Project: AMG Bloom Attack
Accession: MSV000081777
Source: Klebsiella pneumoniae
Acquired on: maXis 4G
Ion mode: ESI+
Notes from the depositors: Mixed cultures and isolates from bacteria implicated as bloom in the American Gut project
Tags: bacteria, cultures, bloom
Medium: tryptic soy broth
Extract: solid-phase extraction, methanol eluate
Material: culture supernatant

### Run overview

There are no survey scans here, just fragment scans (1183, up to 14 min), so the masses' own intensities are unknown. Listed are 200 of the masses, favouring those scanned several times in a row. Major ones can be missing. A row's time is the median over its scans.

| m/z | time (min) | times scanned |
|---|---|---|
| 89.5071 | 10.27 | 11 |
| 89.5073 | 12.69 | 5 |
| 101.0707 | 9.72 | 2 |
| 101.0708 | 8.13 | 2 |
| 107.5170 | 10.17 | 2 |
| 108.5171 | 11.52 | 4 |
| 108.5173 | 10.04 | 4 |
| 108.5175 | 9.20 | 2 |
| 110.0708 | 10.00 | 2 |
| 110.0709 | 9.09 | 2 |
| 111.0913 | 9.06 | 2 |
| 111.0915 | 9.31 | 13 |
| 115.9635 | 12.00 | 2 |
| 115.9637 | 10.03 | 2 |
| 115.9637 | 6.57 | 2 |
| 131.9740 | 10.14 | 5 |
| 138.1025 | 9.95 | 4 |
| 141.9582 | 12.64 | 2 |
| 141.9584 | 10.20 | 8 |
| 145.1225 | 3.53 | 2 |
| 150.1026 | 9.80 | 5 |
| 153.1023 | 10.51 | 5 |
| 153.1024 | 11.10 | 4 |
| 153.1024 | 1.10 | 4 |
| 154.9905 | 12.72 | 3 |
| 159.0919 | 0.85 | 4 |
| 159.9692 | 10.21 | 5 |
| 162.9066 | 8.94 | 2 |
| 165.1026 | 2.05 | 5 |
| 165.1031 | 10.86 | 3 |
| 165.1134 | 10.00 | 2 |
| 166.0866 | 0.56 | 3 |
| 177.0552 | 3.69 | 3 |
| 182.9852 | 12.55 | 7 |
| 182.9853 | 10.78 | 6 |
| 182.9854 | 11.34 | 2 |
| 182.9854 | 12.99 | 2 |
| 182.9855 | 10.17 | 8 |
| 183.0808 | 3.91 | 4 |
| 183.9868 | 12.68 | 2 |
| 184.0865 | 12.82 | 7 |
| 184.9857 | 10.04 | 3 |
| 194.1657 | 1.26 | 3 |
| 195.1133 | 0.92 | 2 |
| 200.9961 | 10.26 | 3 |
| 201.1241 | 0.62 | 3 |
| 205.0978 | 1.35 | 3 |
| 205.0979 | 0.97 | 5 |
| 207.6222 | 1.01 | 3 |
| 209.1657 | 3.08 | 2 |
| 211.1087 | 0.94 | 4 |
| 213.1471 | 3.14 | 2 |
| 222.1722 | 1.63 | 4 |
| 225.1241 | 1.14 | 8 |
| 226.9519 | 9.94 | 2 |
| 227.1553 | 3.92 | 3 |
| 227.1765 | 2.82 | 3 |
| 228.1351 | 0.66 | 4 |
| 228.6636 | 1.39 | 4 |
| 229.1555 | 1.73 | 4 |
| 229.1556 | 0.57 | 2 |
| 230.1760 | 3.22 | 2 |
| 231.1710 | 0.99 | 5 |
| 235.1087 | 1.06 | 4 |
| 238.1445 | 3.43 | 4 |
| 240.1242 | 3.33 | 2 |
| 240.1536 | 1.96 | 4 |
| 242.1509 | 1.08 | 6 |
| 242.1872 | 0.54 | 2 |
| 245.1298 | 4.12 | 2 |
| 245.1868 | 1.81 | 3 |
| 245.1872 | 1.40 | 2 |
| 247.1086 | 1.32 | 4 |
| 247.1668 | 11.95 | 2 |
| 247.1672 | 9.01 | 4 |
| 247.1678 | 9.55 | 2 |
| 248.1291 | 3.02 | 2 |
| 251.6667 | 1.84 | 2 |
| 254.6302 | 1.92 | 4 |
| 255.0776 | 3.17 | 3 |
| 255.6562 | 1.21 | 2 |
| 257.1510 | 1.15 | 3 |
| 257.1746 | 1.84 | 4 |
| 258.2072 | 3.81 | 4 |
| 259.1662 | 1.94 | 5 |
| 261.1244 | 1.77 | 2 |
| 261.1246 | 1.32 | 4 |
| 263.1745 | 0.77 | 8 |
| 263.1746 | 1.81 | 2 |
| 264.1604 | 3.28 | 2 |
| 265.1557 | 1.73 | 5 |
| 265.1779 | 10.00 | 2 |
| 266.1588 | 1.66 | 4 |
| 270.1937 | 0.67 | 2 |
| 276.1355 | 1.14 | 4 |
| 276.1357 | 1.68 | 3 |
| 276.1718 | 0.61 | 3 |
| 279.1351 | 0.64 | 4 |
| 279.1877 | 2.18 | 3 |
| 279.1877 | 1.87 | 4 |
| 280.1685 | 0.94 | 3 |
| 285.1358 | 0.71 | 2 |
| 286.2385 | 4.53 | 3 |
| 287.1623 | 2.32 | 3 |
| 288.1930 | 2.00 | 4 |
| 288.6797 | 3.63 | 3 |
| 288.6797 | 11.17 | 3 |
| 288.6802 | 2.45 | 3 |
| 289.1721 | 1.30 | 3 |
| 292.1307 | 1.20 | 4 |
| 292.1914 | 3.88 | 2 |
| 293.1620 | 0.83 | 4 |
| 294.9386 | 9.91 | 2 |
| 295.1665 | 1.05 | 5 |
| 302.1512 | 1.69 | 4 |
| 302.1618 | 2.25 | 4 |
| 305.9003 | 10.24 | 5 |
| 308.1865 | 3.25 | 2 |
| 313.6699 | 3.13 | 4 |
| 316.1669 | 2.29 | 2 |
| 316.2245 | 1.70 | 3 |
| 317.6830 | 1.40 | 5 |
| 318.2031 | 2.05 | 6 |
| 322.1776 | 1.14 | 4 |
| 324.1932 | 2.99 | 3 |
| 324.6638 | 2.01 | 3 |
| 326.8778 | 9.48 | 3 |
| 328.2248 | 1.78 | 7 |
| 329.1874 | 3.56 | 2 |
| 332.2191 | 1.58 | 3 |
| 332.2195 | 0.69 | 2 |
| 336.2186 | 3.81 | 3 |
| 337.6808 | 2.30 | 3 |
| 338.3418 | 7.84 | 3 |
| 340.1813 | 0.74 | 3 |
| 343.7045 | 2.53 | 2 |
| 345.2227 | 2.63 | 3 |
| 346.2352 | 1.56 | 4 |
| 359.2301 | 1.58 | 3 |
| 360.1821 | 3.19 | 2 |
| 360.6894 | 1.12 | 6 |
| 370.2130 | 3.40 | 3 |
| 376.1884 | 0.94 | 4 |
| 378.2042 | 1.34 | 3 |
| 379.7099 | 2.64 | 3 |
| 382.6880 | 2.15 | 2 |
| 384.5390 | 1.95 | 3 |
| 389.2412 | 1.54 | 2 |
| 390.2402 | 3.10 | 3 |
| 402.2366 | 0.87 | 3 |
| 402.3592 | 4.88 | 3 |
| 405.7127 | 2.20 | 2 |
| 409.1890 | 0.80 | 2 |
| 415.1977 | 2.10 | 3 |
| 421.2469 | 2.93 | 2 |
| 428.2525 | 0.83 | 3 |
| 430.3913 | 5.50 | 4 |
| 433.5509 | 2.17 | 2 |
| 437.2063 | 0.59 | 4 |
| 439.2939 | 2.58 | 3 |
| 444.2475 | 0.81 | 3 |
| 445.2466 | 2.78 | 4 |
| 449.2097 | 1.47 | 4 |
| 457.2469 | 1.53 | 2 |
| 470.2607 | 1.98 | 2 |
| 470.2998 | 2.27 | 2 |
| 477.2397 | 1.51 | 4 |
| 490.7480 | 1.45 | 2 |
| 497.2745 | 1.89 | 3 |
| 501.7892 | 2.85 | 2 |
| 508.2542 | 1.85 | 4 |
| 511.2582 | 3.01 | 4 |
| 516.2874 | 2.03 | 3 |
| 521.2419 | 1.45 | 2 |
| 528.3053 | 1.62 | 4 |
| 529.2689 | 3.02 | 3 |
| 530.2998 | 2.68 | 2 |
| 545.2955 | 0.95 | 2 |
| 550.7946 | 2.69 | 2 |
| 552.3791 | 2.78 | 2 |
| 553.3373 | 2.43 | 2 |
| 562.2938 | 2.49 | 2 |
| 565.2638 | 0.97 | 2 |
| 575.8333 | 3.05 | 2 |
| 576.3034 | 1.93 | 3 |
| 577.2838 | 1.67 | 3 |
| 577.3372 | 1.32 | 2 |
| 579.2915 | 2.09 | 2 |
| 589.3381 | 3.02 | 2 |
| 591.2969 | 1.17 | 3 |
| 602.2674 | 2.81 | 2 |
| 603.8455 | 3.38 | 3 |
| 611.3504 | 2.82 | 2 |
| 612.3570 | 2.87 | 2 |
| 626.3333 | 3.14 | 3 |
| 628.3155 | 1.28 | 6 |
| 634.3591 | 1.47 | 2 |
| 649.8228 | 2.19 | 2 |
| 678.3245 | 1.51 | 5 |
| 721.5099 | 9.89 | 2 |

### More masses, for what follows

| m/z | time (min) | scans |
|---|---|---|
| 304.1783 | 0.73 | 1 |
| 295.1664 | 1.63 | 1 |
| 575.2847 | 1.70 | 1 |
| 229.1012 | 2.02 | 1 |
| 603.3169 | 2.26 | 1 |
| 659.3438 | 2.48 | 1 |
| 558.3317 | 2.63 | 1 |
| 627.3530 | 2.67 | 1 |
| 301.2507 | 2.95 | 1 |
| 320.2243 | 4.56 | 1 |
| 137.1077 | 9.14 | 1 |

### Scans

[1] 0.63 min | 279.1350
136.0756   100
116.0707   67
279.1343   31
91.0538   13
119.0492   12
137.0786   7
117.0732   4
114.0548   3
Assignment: C14H18N2O4, seen as [M+H]+. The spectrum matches tyrosyl-proline, c1cc(CC(N)C(=O)N2CCCC2C(=O)O)ccc1O (MSI level 2). Belongs to Carboxylic acids and derivatives.
Peaks: 91.0538 = C7H7+ benzyl/tropylium | 114.0548 = C5H8NO2+ (*N1CCCC1C(=O)O) | 116.0707 = C5H10NO2+ (*N1CCCC1C(=O)O) | 119.0492 = C8H7O+ | 136.0756 = C8H10NO+ tyrosine immonium | 279.1343 = C14H19N2O4+ precursor

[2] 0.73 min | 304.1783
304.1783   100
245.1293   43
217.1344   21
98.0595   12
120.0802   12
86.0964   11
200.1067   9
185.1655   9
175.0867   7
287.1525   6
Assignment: [M+H]+ of C15H21N5O2; probably N=C(N)NCCCC1NC(=O)C(Cc2ccccc2)NC1=O or a near isomer. Confidence 0.76. Likely class: Carboxylic acids and derivatives.
Peaks: 86.0964 = C5H12N+ | 98.0595 = C5H8NO+ | 120.0802 = C8H10N+ | 175.0867 = C10H11N2O+ | 200.1067 = C13H14NO+ | 217.1344 = C13H17N2O+ | 245.1293 = C14H17N2O2+ | 287.1525 = C15H19N4O2+ | 304.1783 = C15H22N5O2+ precursor

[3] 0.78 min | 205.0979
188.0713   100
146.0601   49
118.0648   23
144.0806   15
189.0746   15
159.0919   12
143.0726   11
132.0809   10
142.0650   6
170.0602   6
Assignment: [M+H]+, C11H12N2O2, OC(=O)C(N)Cc1c[nH]c2ccccc12, Tryptophan [level 2]. Belongs to Organoheterocyclic compounds / Indoles and derivatives.
Peaks: 118.0648 = C8H8N+ (*c1c[nH]c2ccccc12) | 132.0809 = C9H10N+ (*Cc1c[nH]c2ccccc12) | 142.0650 = C10H8N+ | 144.0806 = C10H10N+ | 146.0601 = C9H8NO+ | 159.0919 = C10H11N2+ tryptophan immonium | 170.0602 = C11H8NO+ | 188.0713 = C11H10NO2+

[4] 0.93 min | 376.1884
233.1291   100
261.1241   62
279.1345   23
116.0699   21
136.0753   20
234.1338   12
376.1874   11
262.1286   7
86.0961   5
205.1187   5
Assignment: [M+H]+ of C19H25N3O5; probably Pro-Tyr-Pro, O=C(NC(Cc1ccc(O)cc1)C(=O)N1CCCC1C(=O)O)C1CCCN1 or a near isomer. Confidence 0.73.
Peaks: 86.0961 = C5H12N+ | 116.0699 = C5H10NO2+ | 136.0753 = C8H10NO+ | 205.1187 = C8H17N2O4+ | 233.1291 = C13H17N2O2+ | 261.1241 = C14H17N2O3+ | 279.1345 = C14H19N2O4+ | 376.1874 = C19H26N3O5+ precursor

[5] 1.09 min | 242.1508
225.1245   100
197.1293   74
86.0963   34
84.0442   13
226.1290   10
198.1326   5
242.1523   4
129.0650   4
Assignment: Tentatively CC(C)CC1NC(=O)C(CCC(N)=O)NC1=O or a related isomer (C11H19N3O3, [M+H]+). Confidence 0.63. Likely class: Carboxylic acids and derivatives.
Peaks: 84.0442 = C4H6NO+ | 86.0963 = C5H12N+ | 129.0650 = C5H9N2O2+ | 197.1293 = C10H17N2O2+ | 225.1245 = C11H17N2O3+ | 242.1523 = C11H20N3O3+ precursor

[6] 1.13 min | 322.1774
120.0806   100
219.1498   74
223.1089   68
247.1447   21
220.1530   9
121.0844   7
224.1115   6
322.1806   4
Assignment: [M+H]+ of C16H23N3O4; probably Val-Phe-Gly, CC(C)C(N)C(=O)NC(Cc1ccccc1)C(=O)NCC(=O)O or a near isomer. Confidence 0.79. Likely class: Polypeptides.
Peaks: 120.0806 = C8H10N+ | 219.1498 = C13H19N2O+ | 223.1089 = C11H15N2O3+ | 247.1447 = C14H19N2O2+

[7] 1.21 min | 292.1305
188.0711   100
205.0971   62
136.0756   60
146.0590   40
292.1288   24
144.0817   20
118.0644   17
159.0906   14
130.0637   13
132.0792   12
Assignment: [M+H]+ of C14H17N3O4; probably NC(CO)C(=O)NC(Cc1c[nH]c2ccccc12)C(=O)O or a near isomer. Confidence 0.74. Likely class: Carboxylic acids and derivatives.
Peaks: 118.0644 = C8H8N+ | 130.0637 = C9H8N+ | 132.0792 = C9H10N+ | 136.0756 = C8H10NO+ | 144.0817 = C10H10N+ | 146.0590 = C9H8NO+ | 159.0906 = C10H11N2+ | 188.0711 = C11H10NO2+ | 205.0971 = C11H13N2O2+ | 292.1288 = C14H18N3O4+ precursor

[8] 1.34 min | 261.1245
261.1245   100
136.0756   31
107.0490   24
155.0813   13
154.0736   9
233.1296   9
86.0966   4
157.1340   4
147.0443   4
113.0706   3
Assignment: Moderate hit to cyclo(tyrosyl-prolyl), O=C1C(Cc2ccc(O)cc2)N=C(O)C2CCCN12; C14H16N2O3 as [M+H]+. The formula is firmer than the structure. Class: Carboxylic acids and derivatives.
Peaks: 107.0490 = C7H7O+ | 113.0706 = C5H9N2O+ | 136.0756 = C8H10NO+ | 147.0443 = C9H7O2+ | 155.0813 = C7H11N2O2+ | 233.1296 = C13H17N2O2+ | 261.1245 = C14H17N2O3+ precursor

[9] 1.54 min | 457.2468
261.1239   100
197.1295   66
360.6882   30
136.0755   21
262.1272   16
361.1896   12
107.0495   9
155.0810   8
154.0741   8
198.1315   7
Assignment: Tentatively Mabetailiamide, CC(C)C1NC(=O)C2CCCN2C(=O)C(Cc2ccc(O)cc2)NC(=O)C2CCCN2C1=O or a related isomer (C24H32N4O5, [M+H]+). Confidence 0.57. Likely class: Carboxylic acids and derivatives.
Peaks: 107.0495 = C7H7O+ | 136.0755 = C8H10NO+ | 155.0810 = C7H11N2O2+ | 197.1295 = C10H17N2O2+ | 261.1239 = C14H17N2O3+

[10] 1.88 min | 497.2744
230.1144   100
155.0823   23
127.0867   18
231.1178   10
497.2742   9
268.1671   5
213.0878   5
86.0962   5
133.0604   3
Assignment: Tentatively CCC(C)C(NC(=O)C1CCCN1C(=O)CN)C(=O)N1CCCC1C(=O)NC(CC(N)=O)C(=O)O or a related isomer (C22H36N6O7, [M+H]+). Confidence 0.52. Likely class: Polypeptides.
Peaks: 86.0962 = C5H12N+ | 127.0867 = C6H11N2O+ | 155.0823 = C7H11N2O2+ | 230.1144 = C9H16N3O4+ | 497.2742 = C22H37N6O7+ precursor

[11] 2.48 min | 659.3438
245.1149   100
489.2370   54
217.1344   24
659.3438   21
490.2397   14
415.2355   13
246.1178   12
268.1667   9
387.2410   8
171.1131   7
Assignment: [M+H]+ of C32H46N6O9; probably CC(NC(=O)C(N)C(C)C)C(=O)N1CCCC1C(=O)NC(Cc1ccccc1)C(=O)N1CCCC1C(=O)NC(CCC(=O)O)C(=O)O or a near isomer. Confidence 0.79. Likely class: Carboxylic acids and derivatives.
Peaks: 171.1131 = C8H15N2O2+ | 217.1344 = C13H17N2O+ | 659.3438 = C32H47N6O9+ precursor

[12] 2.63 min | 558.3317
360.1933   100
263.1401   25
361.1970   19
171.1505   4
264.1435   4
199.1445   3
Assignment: [M+H]+ of C29H43N5O6; probably CC(C)C(N)C(=O)NC(C(=O)N1CCCC1C(=O)N1CCCC1C(=O)NC(Cc1ccccc1)C(=O)O)C(C)C or a near isomer. Confidence 0.78. Likely class: Polypeptides.
Peaks: 360.1933 = C19H26N3O4+

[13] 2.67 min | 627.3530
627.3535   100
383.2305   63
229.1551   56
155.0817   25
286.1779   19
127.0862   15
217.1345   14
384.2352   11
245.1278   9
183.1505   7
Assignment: [M+H]+ of C32H46N6O7; probably Isoleucine, L-prolyl-phenylalanyl-prolylglycyl-prolyl-, CCC(C)C(NC(=O)C1CCCN1C(=O)CNC(=O)C1CCCN1C(=O)C(Cc1ccccc1)NC(=O)C1CCCN1)C(=O)O or a near isomer. Confidence 0.71. Likely class: Polypeptides.
Peaks: 127.0862 = C6H11N2O+ | 155.0817 = C7H11N2O2+ | 183.1505 = C10H19N2O+ | 217.1345 = C13H17N2O+ | 229.1551 = C11H21N2O3+ | 245.1278 = C14H17N2O2+ | 627.3535 = C32H47N6O7+ precursor

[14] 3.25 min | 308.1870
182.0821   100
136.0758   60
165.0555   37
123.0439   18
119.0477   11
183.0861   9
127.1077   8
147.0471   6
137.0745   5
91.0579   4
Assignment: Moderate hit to Tyr-C8:0, CCCCCCCC(=O)NC(Cc1ccc(O)cc1)C(=O)O; C17H25NO4 as [M+H]+. The formula is firmer than the structure. Belongs to Carboxylic acids and derivatives.
Peaks: 119.0477 = C8H7O+ | 123.0439 = C7H7O2+ | 136.0758 = C8H10NO+ | 165.0555 = C9H9O3+ | 182.0821 = C9H12NO3+

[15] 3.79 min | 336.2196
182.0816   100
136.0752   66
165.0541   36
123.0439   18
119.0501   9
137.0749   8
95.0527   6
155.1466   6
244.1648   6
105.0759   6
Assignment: C19H29NO4, [M+H]+: C10:0 N-Acyl Tyrosine or an isomer (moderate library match). CCCCCCCCCC(=O)NC(Cc1ccc(O)cc1)C(=O)O. (Carboxylic acids and derivatives).
Peaks: 119.0501 = C8H7O+ | 123.0439 = C7H7O2+ | 136.0752 = C8H10NO+ | 165.0541 = C9H9O3+ | 182.0816 = C9H12NO3+

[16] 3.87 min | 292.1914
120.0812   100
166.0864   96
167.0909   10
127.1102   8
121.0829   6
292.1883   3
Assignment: Putatively Phe-C8:0 (C17H25NO3, [M+H]+): CCCCCCCC(=O)NC(Cc1ccccc1)C(=O)O.
Peaks: 120.0812 = C8H10N+ phenylalanine immonium | 127.1102 = C8H15O+ (*C(=O)CCCCCCC) | 166.0864 = C9H12NO2+ (*NC(Cc1ccccc1)C(=O)O) | 292.1883 = C17H26NO3+ precursor

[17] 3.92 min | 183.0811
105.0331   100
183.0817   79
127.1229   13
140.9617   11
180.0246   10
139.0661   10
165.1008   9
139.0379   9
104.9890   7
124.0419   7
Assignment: [M+H]+ of C13H10O; best candidate, uncertain: Benzophenone, O=C(c1ccccc1)c1ccccc1. Confidence 0.57.
Structure candidates for C13H10O [M+H]+, most likely first: Benzophenone, O=C(c1ccccc1)c1ccccc1 (0.57) | something else (0.43)
Peaks: 105.0331 = C7H5O+ | 183.0817 = C13H11O+ precursor

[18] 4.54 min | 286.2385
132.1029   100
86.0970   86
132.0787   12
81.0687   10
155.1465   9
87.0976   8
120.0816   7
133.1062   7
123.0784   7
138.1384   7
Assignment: Tentatively 2-(decanoylamino)hexanoic acid, CCCCCCCCCC(=O)NC(CCCC)C(=O)O or a related isomer (C16H31NO3, [M+H]+). Confidence 0.51. Likely class: Carboxylic acids and derivatives.
Peaks: 81.0687 = C6H9+ | 86.0970 = C5H12N+ | 120.0816 = C8H10N+ | 132.1029 = C6H14NO2+

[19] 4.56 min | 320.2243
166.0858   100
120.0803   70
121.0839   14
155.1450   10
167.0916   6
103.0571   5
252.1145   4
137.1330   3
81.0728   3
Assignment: Likely Phe-C10:0, CCCCCCCCCC(=O)NC(Cc1ccccc1)C(=O)O (C19H29NO3, [M+H]+). Confidence 0.73. Likely class: Carboxylic acids and derivatives.
Structure candidates for C19H29NO3 [M+H]+, most likely first: Phe-C10:0, CCCCCCCCCC(=O)NC(Cc1ccccc1)C(=O)O (0.73) | something else (0.27)
Peaks: 120.0803 = C8H10N+ phenylalanine immonium | 166.0858 = C9H12NO2+ (*NC(Cc1ccccc1)C(=O)O)

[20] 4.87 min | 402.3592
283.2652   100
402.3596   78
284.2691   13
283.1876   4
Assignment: Tentatively 2-hexadecanoyloxyethyl-bis(2-hydroxyethyl)-methylazanium, CCCCCCCCCCCCCCCC(=O)OCC[N+](C)(CCO)CCO or a related isomer (C23H48NO4, [M]+). Confidence 0.66.
Peaks: 283.2652 = C18H35O2+ | 402.3596 = C23H48NO4+ precursor

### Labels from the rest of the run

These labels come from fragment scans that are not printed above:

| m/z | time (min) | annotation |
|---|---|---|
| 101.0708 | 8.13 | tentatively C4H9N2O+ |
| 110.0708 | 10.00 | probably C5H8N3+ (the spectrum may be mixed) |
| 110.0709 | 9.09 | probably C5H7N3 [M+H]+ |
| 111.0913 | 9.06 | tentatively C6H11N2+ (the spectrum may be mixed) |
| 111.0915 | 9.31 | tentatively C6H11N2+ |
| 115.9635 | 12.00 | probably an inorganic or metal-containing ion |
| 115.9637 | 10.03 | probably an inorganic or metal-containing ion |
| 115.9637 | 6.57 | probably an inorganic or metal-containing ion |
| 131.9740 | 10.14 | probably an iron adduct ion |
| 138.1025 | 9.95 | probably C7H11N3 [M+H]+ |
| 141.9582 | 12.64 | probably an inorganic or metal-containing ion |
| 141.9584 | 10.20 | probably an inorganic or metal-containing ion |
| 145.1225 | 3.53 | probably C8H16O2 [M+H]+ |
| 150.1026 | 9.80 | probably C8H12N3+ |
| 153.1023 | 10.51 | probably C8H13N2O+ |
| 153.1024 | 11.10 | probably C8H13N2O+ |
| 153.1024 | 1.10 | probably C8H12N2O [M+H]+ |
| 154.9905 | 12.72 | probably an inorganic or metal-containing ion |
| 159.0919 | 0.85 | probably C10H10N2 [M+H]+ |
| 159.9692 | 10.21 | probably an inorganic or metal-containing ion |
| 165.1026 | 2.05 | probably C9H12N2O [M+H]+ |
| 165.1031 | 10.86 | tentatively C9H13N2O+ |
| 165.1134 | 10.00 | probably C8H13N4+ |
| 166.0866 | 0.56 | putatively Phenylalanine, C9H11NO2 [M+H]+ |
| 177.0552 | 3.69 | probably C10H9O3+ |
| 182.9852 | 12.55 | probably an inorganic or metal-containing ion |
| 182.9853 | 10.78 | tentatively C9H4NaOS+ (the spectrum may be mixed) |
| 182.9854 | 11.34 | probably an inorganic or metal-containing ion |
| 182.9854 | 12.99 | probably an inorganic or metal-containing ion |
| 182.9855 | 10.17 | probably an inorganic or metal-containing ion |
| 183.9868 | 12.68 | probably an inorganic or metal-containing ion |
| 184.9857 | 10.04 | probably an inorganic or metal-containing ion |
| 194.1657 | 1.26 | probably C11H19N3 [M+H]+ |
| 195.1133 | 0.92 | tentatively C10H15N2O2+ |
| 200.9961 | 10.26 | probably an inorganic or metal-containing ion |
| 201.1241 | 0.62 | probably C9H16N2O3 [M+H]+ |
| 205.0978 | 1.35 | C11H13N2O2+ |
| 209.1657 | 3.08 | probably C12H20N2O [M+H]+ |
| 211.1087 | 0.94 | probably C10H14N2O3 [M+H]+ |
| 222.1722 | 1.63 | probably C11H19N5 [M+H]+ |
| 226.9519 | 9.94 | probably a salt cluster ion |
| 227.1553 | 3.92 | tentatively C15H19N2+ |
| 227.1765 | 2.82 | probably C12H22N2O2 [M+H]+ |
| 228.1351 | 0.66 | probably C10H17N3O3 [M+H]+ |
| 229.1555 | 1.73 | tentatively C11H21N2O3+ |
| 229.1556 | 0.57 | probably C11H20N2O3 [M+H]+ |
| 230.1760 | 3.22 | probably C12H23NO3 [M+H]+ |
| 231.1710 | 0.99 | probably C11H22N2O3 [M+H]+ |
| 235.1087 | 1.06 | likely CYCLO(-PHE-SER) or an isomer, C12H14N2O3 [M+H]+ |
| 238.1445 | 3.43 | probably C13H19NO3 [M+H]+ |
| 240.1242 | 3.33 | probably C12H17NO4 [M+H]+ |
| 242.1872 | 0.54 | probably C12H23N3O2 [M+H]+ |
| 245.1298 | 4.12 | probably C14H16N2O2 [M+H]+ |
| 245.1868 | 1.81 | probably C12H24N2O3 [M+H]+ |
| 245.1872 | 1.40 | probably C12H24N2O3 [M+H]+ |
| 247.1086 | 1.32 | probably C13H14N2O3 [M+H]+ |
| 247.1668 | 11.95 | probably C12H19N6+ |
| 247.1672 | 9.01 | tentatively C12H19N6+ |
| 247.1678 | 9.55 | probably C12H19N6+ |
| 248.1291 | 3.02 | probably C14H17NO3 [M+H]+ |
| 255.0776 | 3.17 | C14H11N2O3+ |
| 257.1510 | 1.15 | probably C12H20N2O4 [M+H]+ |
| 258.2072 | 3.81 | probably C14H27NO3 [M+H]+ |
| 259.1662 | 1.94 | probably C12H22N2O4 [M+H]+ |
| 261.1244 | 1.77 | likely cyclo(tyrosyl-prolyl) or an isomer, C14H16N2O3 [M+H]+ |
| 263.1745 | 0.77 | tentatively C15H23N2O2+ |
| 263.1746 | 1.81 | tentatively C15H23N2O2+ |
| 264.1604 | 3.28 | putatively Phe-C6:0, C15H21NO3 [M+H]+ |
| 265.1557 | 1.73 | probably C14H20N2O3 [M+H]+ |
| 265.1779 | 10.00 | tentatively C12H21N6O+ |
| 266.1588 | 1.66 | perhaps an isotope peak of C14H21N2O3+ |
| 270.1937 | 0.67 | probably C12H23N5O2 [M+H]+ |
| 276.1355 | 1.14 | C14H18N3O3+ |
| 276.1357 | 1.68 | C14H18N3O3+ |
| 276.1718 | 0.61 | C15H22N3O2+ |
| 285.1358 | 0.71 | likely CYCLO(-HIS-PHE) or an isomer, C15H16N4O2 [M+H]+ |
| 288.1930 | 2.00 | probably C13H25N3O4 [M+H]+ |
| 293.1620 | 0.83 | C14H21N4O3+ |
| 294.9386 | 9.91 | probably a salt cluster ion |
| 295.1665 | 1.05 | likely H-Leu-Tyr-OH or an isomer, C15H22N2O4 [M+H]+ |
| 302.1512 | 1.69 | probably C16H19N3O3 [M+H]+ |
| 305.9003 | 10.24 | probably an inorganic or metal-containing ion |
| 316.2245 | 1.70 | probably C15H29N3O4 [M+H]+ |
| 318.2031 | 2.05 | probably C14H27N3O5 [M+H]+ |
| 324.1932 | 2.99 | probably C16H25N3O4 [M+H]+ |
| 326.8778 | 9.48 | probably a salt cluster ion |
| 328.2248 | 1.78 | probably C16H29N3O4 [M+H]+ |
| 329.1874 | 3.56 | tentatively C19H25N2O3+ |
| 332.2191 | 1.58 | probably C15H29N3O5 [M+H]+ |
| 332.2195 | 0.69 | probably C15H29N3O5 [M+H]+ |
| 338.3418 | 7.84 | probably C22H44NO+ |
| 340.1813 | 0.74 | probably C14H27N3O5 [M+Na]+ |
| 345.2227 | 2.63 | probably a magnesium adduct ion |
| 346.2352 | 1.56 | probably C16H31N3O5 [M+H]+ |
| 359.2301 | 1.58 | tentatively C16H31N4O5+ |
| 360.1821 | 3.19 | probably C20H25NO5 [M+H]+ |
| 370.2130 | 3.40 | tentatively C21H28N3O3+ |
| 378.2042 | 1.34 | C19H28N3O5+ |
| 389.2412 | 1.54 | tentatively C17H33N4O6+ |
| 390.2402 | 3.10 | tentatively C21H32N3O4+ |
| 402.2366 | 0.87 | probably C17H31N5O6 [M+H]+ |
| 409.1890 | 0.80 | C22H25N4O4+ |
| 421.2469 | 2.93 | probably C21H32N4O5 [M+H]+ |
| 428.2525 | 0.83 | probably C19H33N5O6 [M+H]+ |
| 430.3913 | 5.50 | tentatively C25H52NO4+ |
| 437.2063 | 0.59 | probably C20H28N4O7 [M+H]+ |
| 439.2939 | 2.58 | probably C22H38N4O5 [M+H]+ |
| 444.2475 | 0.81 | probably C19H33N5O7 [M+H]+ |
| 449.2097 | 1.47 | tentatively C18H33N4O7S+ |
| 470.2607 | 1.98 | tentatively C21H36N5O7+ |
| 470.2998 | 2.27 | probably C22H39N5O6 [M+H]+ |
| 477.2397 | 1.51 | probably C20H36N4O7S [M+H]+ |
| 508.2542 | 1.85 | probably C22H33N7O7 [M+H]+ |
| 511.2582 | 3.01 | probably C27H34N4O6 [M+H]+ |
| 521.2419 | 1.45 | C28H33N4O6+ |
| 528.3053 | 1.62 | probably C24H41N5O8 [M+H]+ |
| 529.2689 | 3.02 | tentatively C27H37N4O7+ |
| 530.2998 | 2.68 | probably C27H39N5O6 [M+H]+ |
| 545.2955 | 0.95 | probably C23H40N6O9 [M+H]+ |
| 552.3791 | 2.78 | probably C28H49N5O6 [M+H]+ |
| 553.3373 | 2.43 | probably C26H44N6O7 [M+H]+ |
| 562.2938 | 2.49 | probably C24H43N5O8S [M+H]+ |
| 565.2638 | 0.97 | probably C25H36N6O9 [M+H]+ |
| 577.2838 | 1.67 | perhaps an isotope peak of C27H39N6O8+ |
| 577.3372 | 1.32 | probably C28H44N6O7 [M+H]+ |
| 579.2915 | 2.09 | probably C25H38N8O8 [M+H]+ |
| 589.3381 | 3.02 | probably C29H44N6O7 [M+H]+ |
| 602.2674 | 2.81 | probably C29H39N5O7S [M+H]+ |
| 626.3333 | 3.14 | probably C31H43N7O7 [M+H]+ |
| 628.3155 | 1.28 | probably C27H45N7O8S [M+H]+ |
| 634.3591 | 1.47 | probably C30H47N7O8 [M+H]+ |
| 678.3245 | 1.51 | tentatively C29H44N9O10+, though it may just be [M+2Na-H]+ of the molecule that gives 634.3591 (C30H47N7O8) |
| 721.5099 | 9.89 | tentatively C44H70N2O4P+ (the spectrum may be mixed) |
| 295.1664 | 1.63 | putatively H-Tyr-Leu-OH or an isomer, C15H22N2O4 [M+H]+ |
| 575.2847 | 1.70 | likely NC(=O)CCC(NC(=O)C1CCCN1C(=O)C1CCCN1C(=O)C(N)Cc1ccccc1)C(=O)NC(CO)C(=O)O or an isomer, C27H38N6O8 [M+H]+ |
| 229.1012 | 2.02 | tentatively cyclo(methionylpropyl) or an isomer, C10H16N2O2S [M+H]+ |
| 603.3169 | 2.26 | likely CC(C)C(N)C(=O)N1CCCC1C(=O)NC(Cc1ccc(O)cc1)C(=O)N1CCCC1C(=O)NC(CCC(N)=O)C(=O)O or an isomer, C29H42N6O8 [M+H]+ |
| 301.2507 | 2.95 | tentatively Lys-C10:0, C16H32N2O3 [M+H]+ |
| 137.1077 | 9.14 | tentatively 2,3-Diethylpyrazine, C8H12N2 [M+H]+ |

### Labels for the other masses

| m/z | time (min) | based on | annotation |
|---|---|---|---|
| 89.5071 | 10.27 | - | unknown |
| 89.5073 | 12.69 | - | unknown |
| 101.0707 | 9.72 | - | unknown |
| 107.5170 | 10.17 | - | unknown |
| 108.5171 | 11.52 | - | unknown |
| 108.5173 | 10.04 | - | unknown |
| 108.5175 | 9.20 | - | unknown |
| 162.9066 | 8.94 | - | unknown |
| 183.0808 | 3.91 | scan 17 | tentatively Benzophenone, C13H10O [M+H]+, usually a lab contaminant |
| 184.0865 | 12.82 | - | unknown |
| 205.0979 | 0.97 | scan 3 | putatively Tryptophan, C11H12N2O2 [M+H]+ |
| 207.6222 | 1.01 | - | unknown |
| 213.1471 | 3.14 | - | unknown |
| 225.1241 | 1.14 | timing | probably [M+H-NH3]+ of the molecule that gives 242.1509 (tentatively CC(C)CC1NC(=O)C(CCC(N)=O)NC1=O or an isomer) |
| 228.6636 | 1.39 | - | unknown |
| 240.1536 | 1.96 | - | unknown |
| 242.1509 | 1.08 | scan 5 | tentatively CC(C)CC1NC(=O)C(CCC(N)=O)NC1=O or an isomer, C11H19N3O3 [M+H]+ |
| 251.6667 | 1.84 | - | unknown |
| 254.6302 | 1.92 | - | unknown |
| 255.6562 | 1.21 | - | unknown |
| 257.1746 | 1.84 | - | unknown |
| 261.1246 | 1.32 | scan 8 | tentatively cyclo(tyrosyl-prolyl) or an isomer, C14H16N2O3 [M+H]+ |
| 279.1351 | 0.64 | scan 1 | putatively tyrosyl-proline, C14H18N2O4 [M+H]+ |
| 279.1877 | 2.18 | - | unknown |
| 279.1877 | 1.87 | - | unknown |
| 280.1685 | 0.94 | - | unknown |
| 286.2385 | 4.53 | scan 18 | tentatively 2-(decanoylamino)hexanoic acid or an isomer, C16H31NO3 [M+H]+ |
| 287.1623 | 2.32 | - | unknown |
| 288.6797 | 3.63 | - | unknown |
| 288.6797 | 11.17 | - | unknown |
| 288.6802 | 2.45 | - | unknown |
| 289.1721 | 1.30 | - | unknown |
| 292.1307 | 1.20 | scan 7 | likely NC(CO)C(=O)NC(Cc1c[nH]c2ccccc12)C(=O)O or an isomer, C14H17N3O4 [M+H]+ |
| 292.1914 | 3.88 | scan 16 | putatively Phe-C8:0, C17H25NO3 [M+H]+ |
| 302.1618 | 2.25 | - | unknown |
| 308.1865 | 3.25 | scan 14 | tentatively Tyr-C8:0 or an isomer, C17H25NO4 [M+H]+ |
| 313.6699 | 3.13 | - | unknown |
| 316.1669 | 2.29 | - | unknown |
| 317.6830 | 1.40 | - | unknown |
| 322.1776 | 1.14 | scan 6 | likely Val-Phe-Gly or an isomer, C16H23N3O4 [M+H]+ |
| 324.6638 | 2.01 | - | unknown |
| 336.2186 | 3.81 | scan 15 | tentatively C10:0 N-Acyl Tyrosine or an isomer, C19H29NO4 [M+H]+ |
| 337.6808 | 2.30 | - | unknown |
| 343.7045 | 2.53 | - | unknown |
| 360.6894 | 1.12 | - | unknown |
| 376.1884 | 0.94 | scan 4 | likely Pro-Tyr-Pro or an isomer, C19H25N3O5 [M+H]+ |
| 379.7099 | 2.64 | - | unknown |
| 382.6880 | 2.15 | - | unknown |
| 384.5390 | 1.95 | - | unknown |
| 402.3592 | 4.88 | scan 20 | tentatively 2-hexadecanoyloxyethyl-bis(2-hydroxyethyl)-methylazanium or an isomer, C23H48NO4 [M]+, usually a lab contaminant |
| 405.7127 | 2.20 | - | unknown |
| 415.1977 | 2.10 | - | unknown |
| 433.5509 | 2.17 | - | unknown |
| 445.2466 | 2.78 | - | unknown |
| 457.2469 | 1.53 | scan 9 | tentatively Mabetailiamide or an isomer, C24H32N4O5 [M+H]+ |
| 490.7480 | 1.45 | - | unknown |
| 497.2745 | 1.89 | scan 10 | tentatively CCC(C)C(NC(=O)C1CCCN1C(=O)CN)C(=O)N1CCCC1C(=O)NC(CC(N)=O)C(=O)O or an isomer, C22H36N6O7 [M+H]+ |
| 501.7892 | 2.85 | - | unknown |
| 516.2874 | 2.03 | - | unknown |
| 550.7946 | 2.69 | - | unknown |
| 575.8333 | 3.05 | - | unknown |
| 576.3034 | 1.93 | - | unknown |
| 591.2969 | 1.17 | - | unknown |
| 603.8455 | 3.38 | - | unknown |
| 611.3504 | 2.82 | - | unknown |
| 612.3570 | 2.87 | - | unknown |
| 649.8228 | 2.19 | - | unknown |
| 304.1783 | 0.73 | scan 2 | likely N=C(N)NCCCC1NC(=O)C(Cc2ccccc2)NC1=O or an isomer, C15H21N5O2 [M+H]+ |
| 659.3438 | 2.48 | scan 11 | likely CC(NC(=O)C(N)C(C)C)C(=O)N1CCCC1C(=O)NC(Cc1ccccc1)C(=O)N1CCCC1C(=O)NC(CCC(=O)O)C(=O)O or an isomer, C32H46N6O9 [M+H]+ |
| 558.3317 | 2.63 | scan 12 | likely CC(C)C(N)C(=O)NC(C(=O)N1CCCC1C(=O)N1CCCC1C(=O)NC(Cc1ccccc1)C(=O)O)C(C)C or an isomer, C29H43N5O6 [M+H]+ |
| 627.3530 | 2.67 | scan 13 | likely Isoleucine, L-prolyl-phenylalanyl-prolylglycyl-prolyl- or an isomer, C32H46N6O7 [M+H]+ |
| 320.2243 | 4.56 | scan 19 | likely Phe-C10:0, C19H29NO3 [M+H]+ |

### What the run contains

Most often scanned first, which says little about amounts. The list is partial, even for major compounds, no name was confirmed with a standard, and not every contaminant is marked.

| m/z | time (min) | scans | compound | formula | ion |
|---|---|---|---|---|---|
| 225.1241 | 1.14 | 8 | tentatively CC(C)CC1NC(=O)C(CCC(N)=O)NC1=O or an isomer | C11H19N3O3 | probably [M+H-NH3]+ |
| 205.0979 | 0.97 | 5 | putatively Tryptophan | C11H12N2O2 | [M+H]+ |
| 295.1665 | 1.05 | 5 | likely H-Leu-Tyr-OH or an isomer | C15H22N2O4 | [M+H]+ |
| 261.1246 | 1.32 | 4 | tentatively cyclo(tyrosyl-prolyl) or an isomer | C14H16N2O3 | [M+H]+ |
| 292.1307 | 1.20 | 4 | likely NC(CO)C(=O)NC(Cc1c[nH]c2ccccc12)C(=O)O or an isomer | C14H17N3O4 | [M+H]+ |
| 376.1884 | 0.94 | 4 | likely Pro-Tyr-Pro or an isomer | C19H25N3O5 | [M+H]+ |
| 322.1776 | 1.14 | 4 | likely Val-Phe-Gly or an isomer | C16H23N3O4 | [M+H]+ |
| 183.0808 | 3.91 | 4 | tentatively Benzophenone, usually a lab contaminant | C13H10O | [M+H]+ |
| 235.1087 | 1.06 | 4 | likely CYCLO(-PHE-SER) or an isomer | C12H14N2O3 | [M+H]+ |
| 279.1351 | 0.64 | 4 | putatively tyrosyl-proline | C14H18N2O4 | [M+H]+ |
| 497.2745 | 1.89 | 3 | tentatively CCC(C)C(NC(=O)C1CCCN1C(=O)CN)C(=O)N1CCCC1C(=O)NC(CC(N)=O)C(=O)O or an isomer | C22H36N6O7 | [M+H]+ |
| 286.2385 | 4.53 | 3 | tentatively 2-(decanoylamino)hexanoic acid or an isomer | C16H31NO3 | [M+H]+ |
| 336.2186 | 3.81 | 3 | tentatively C10:0 N-Acyl Tyrosine or an isomer | C19H29NO4 | [M+H]+ |
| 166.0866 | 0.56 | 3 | putatively Phenylalanine | C9H11NO2 | [M+H]+ |
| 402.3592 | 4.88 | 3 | tentatively 2-hexadecanoyloxyethyl-bis(2-hydroxyethyl)-methylazanium or an isomer, usually a lab contaminant | C23H48NO4 | [M]+ |
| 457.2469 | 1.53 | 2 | tentatively Mabetailiamide or an isomer | C24H32N4O5 | [M+H]+ |
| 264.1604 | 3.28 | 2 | putatively Phe-C6:0 | C15H21NO3 | [M+H]+ |
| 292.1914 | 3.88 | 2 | putatively Phe-C8:0 | C17H25NO3 | [M+H]+ |
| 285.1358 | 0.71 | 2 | likely CYCLO(-HIS-PHE) or an isomer | C15H16N4O2 | [M+H]+ |
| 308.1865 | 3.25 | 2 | tentatively Tyr-C8:0 or an isomer | C17H25NO4 | [M+H]+ |
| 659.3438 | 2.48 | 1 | likely CC(NC(=O)C(N)C(C)C)C(=O)N1CCCC1C(=O)NC(Cc1ccccc1)C(=O)N1CCCC1C(=O)NC(CCC(=O)O)C(=O)O or an isomer | C32H46N6O9 | [M+H]+ |
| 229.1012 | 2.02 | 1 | tentatively cyclo(methionylpropyl) or an isomer | C10H16N2O2S | [M+H]+ |
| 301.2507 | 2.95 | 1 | tentatively Lys-C10:0 | C16H32N2O3 | [M+H]+ |
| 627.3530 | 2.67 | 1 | likely Isoleucine, L-prolyl-phenylalanyl-prolylglycyl-prolyl- or an isomer | C32H46N6O7 | [M+H]+ |
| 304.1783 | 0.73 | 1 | likely N=C(N)NCCCC1NC(=O)C(Cc2ccccc2)NC1=O or an isomer | C15H21N5O2 | [M+H]+ |
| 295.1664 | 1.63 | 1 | putatively H-Tyr-Leu-OH or an isomer | C15H22N2O4 | [M+H]+ |
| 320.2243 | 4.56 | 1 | likely Phe-C10:0 | C19H29NO3 | [M+H]+ |
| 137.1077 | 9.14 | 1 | tentatively 2,3-Diethylpyrazine | C8H12N2 | [M+H]+ |
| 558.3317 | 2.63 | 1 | likely CC(C)C(N)C(=O)NC(C(=O)N1CCCC1C(=O)N1CCCC1C(=O)NC(Cc1ccccc1)C(=O)O)C(C)C or an isomer | C29H43N5O6 | [M+H]+ |
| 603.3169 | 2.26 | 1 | likely CC(C)C(N)C(=O)N1CCCC1C(=O)NC(Cc1ccc(O)cc1)C(=O)N1CCCC1C(=O)NC(CCC(N)=O)C(=O)O or an isomer | C29H42N6O8 | [M+H]+ |
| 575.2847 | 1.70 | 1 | likely NC(=O)CCC(NC(=O)C1CCCN1C(=O)C1CCCN1C(=O)C(N)Cc1ccccc1)C(=O)NC(CO)C(=O)O or an isomer | C27H38N6O8 | [M+H]+ |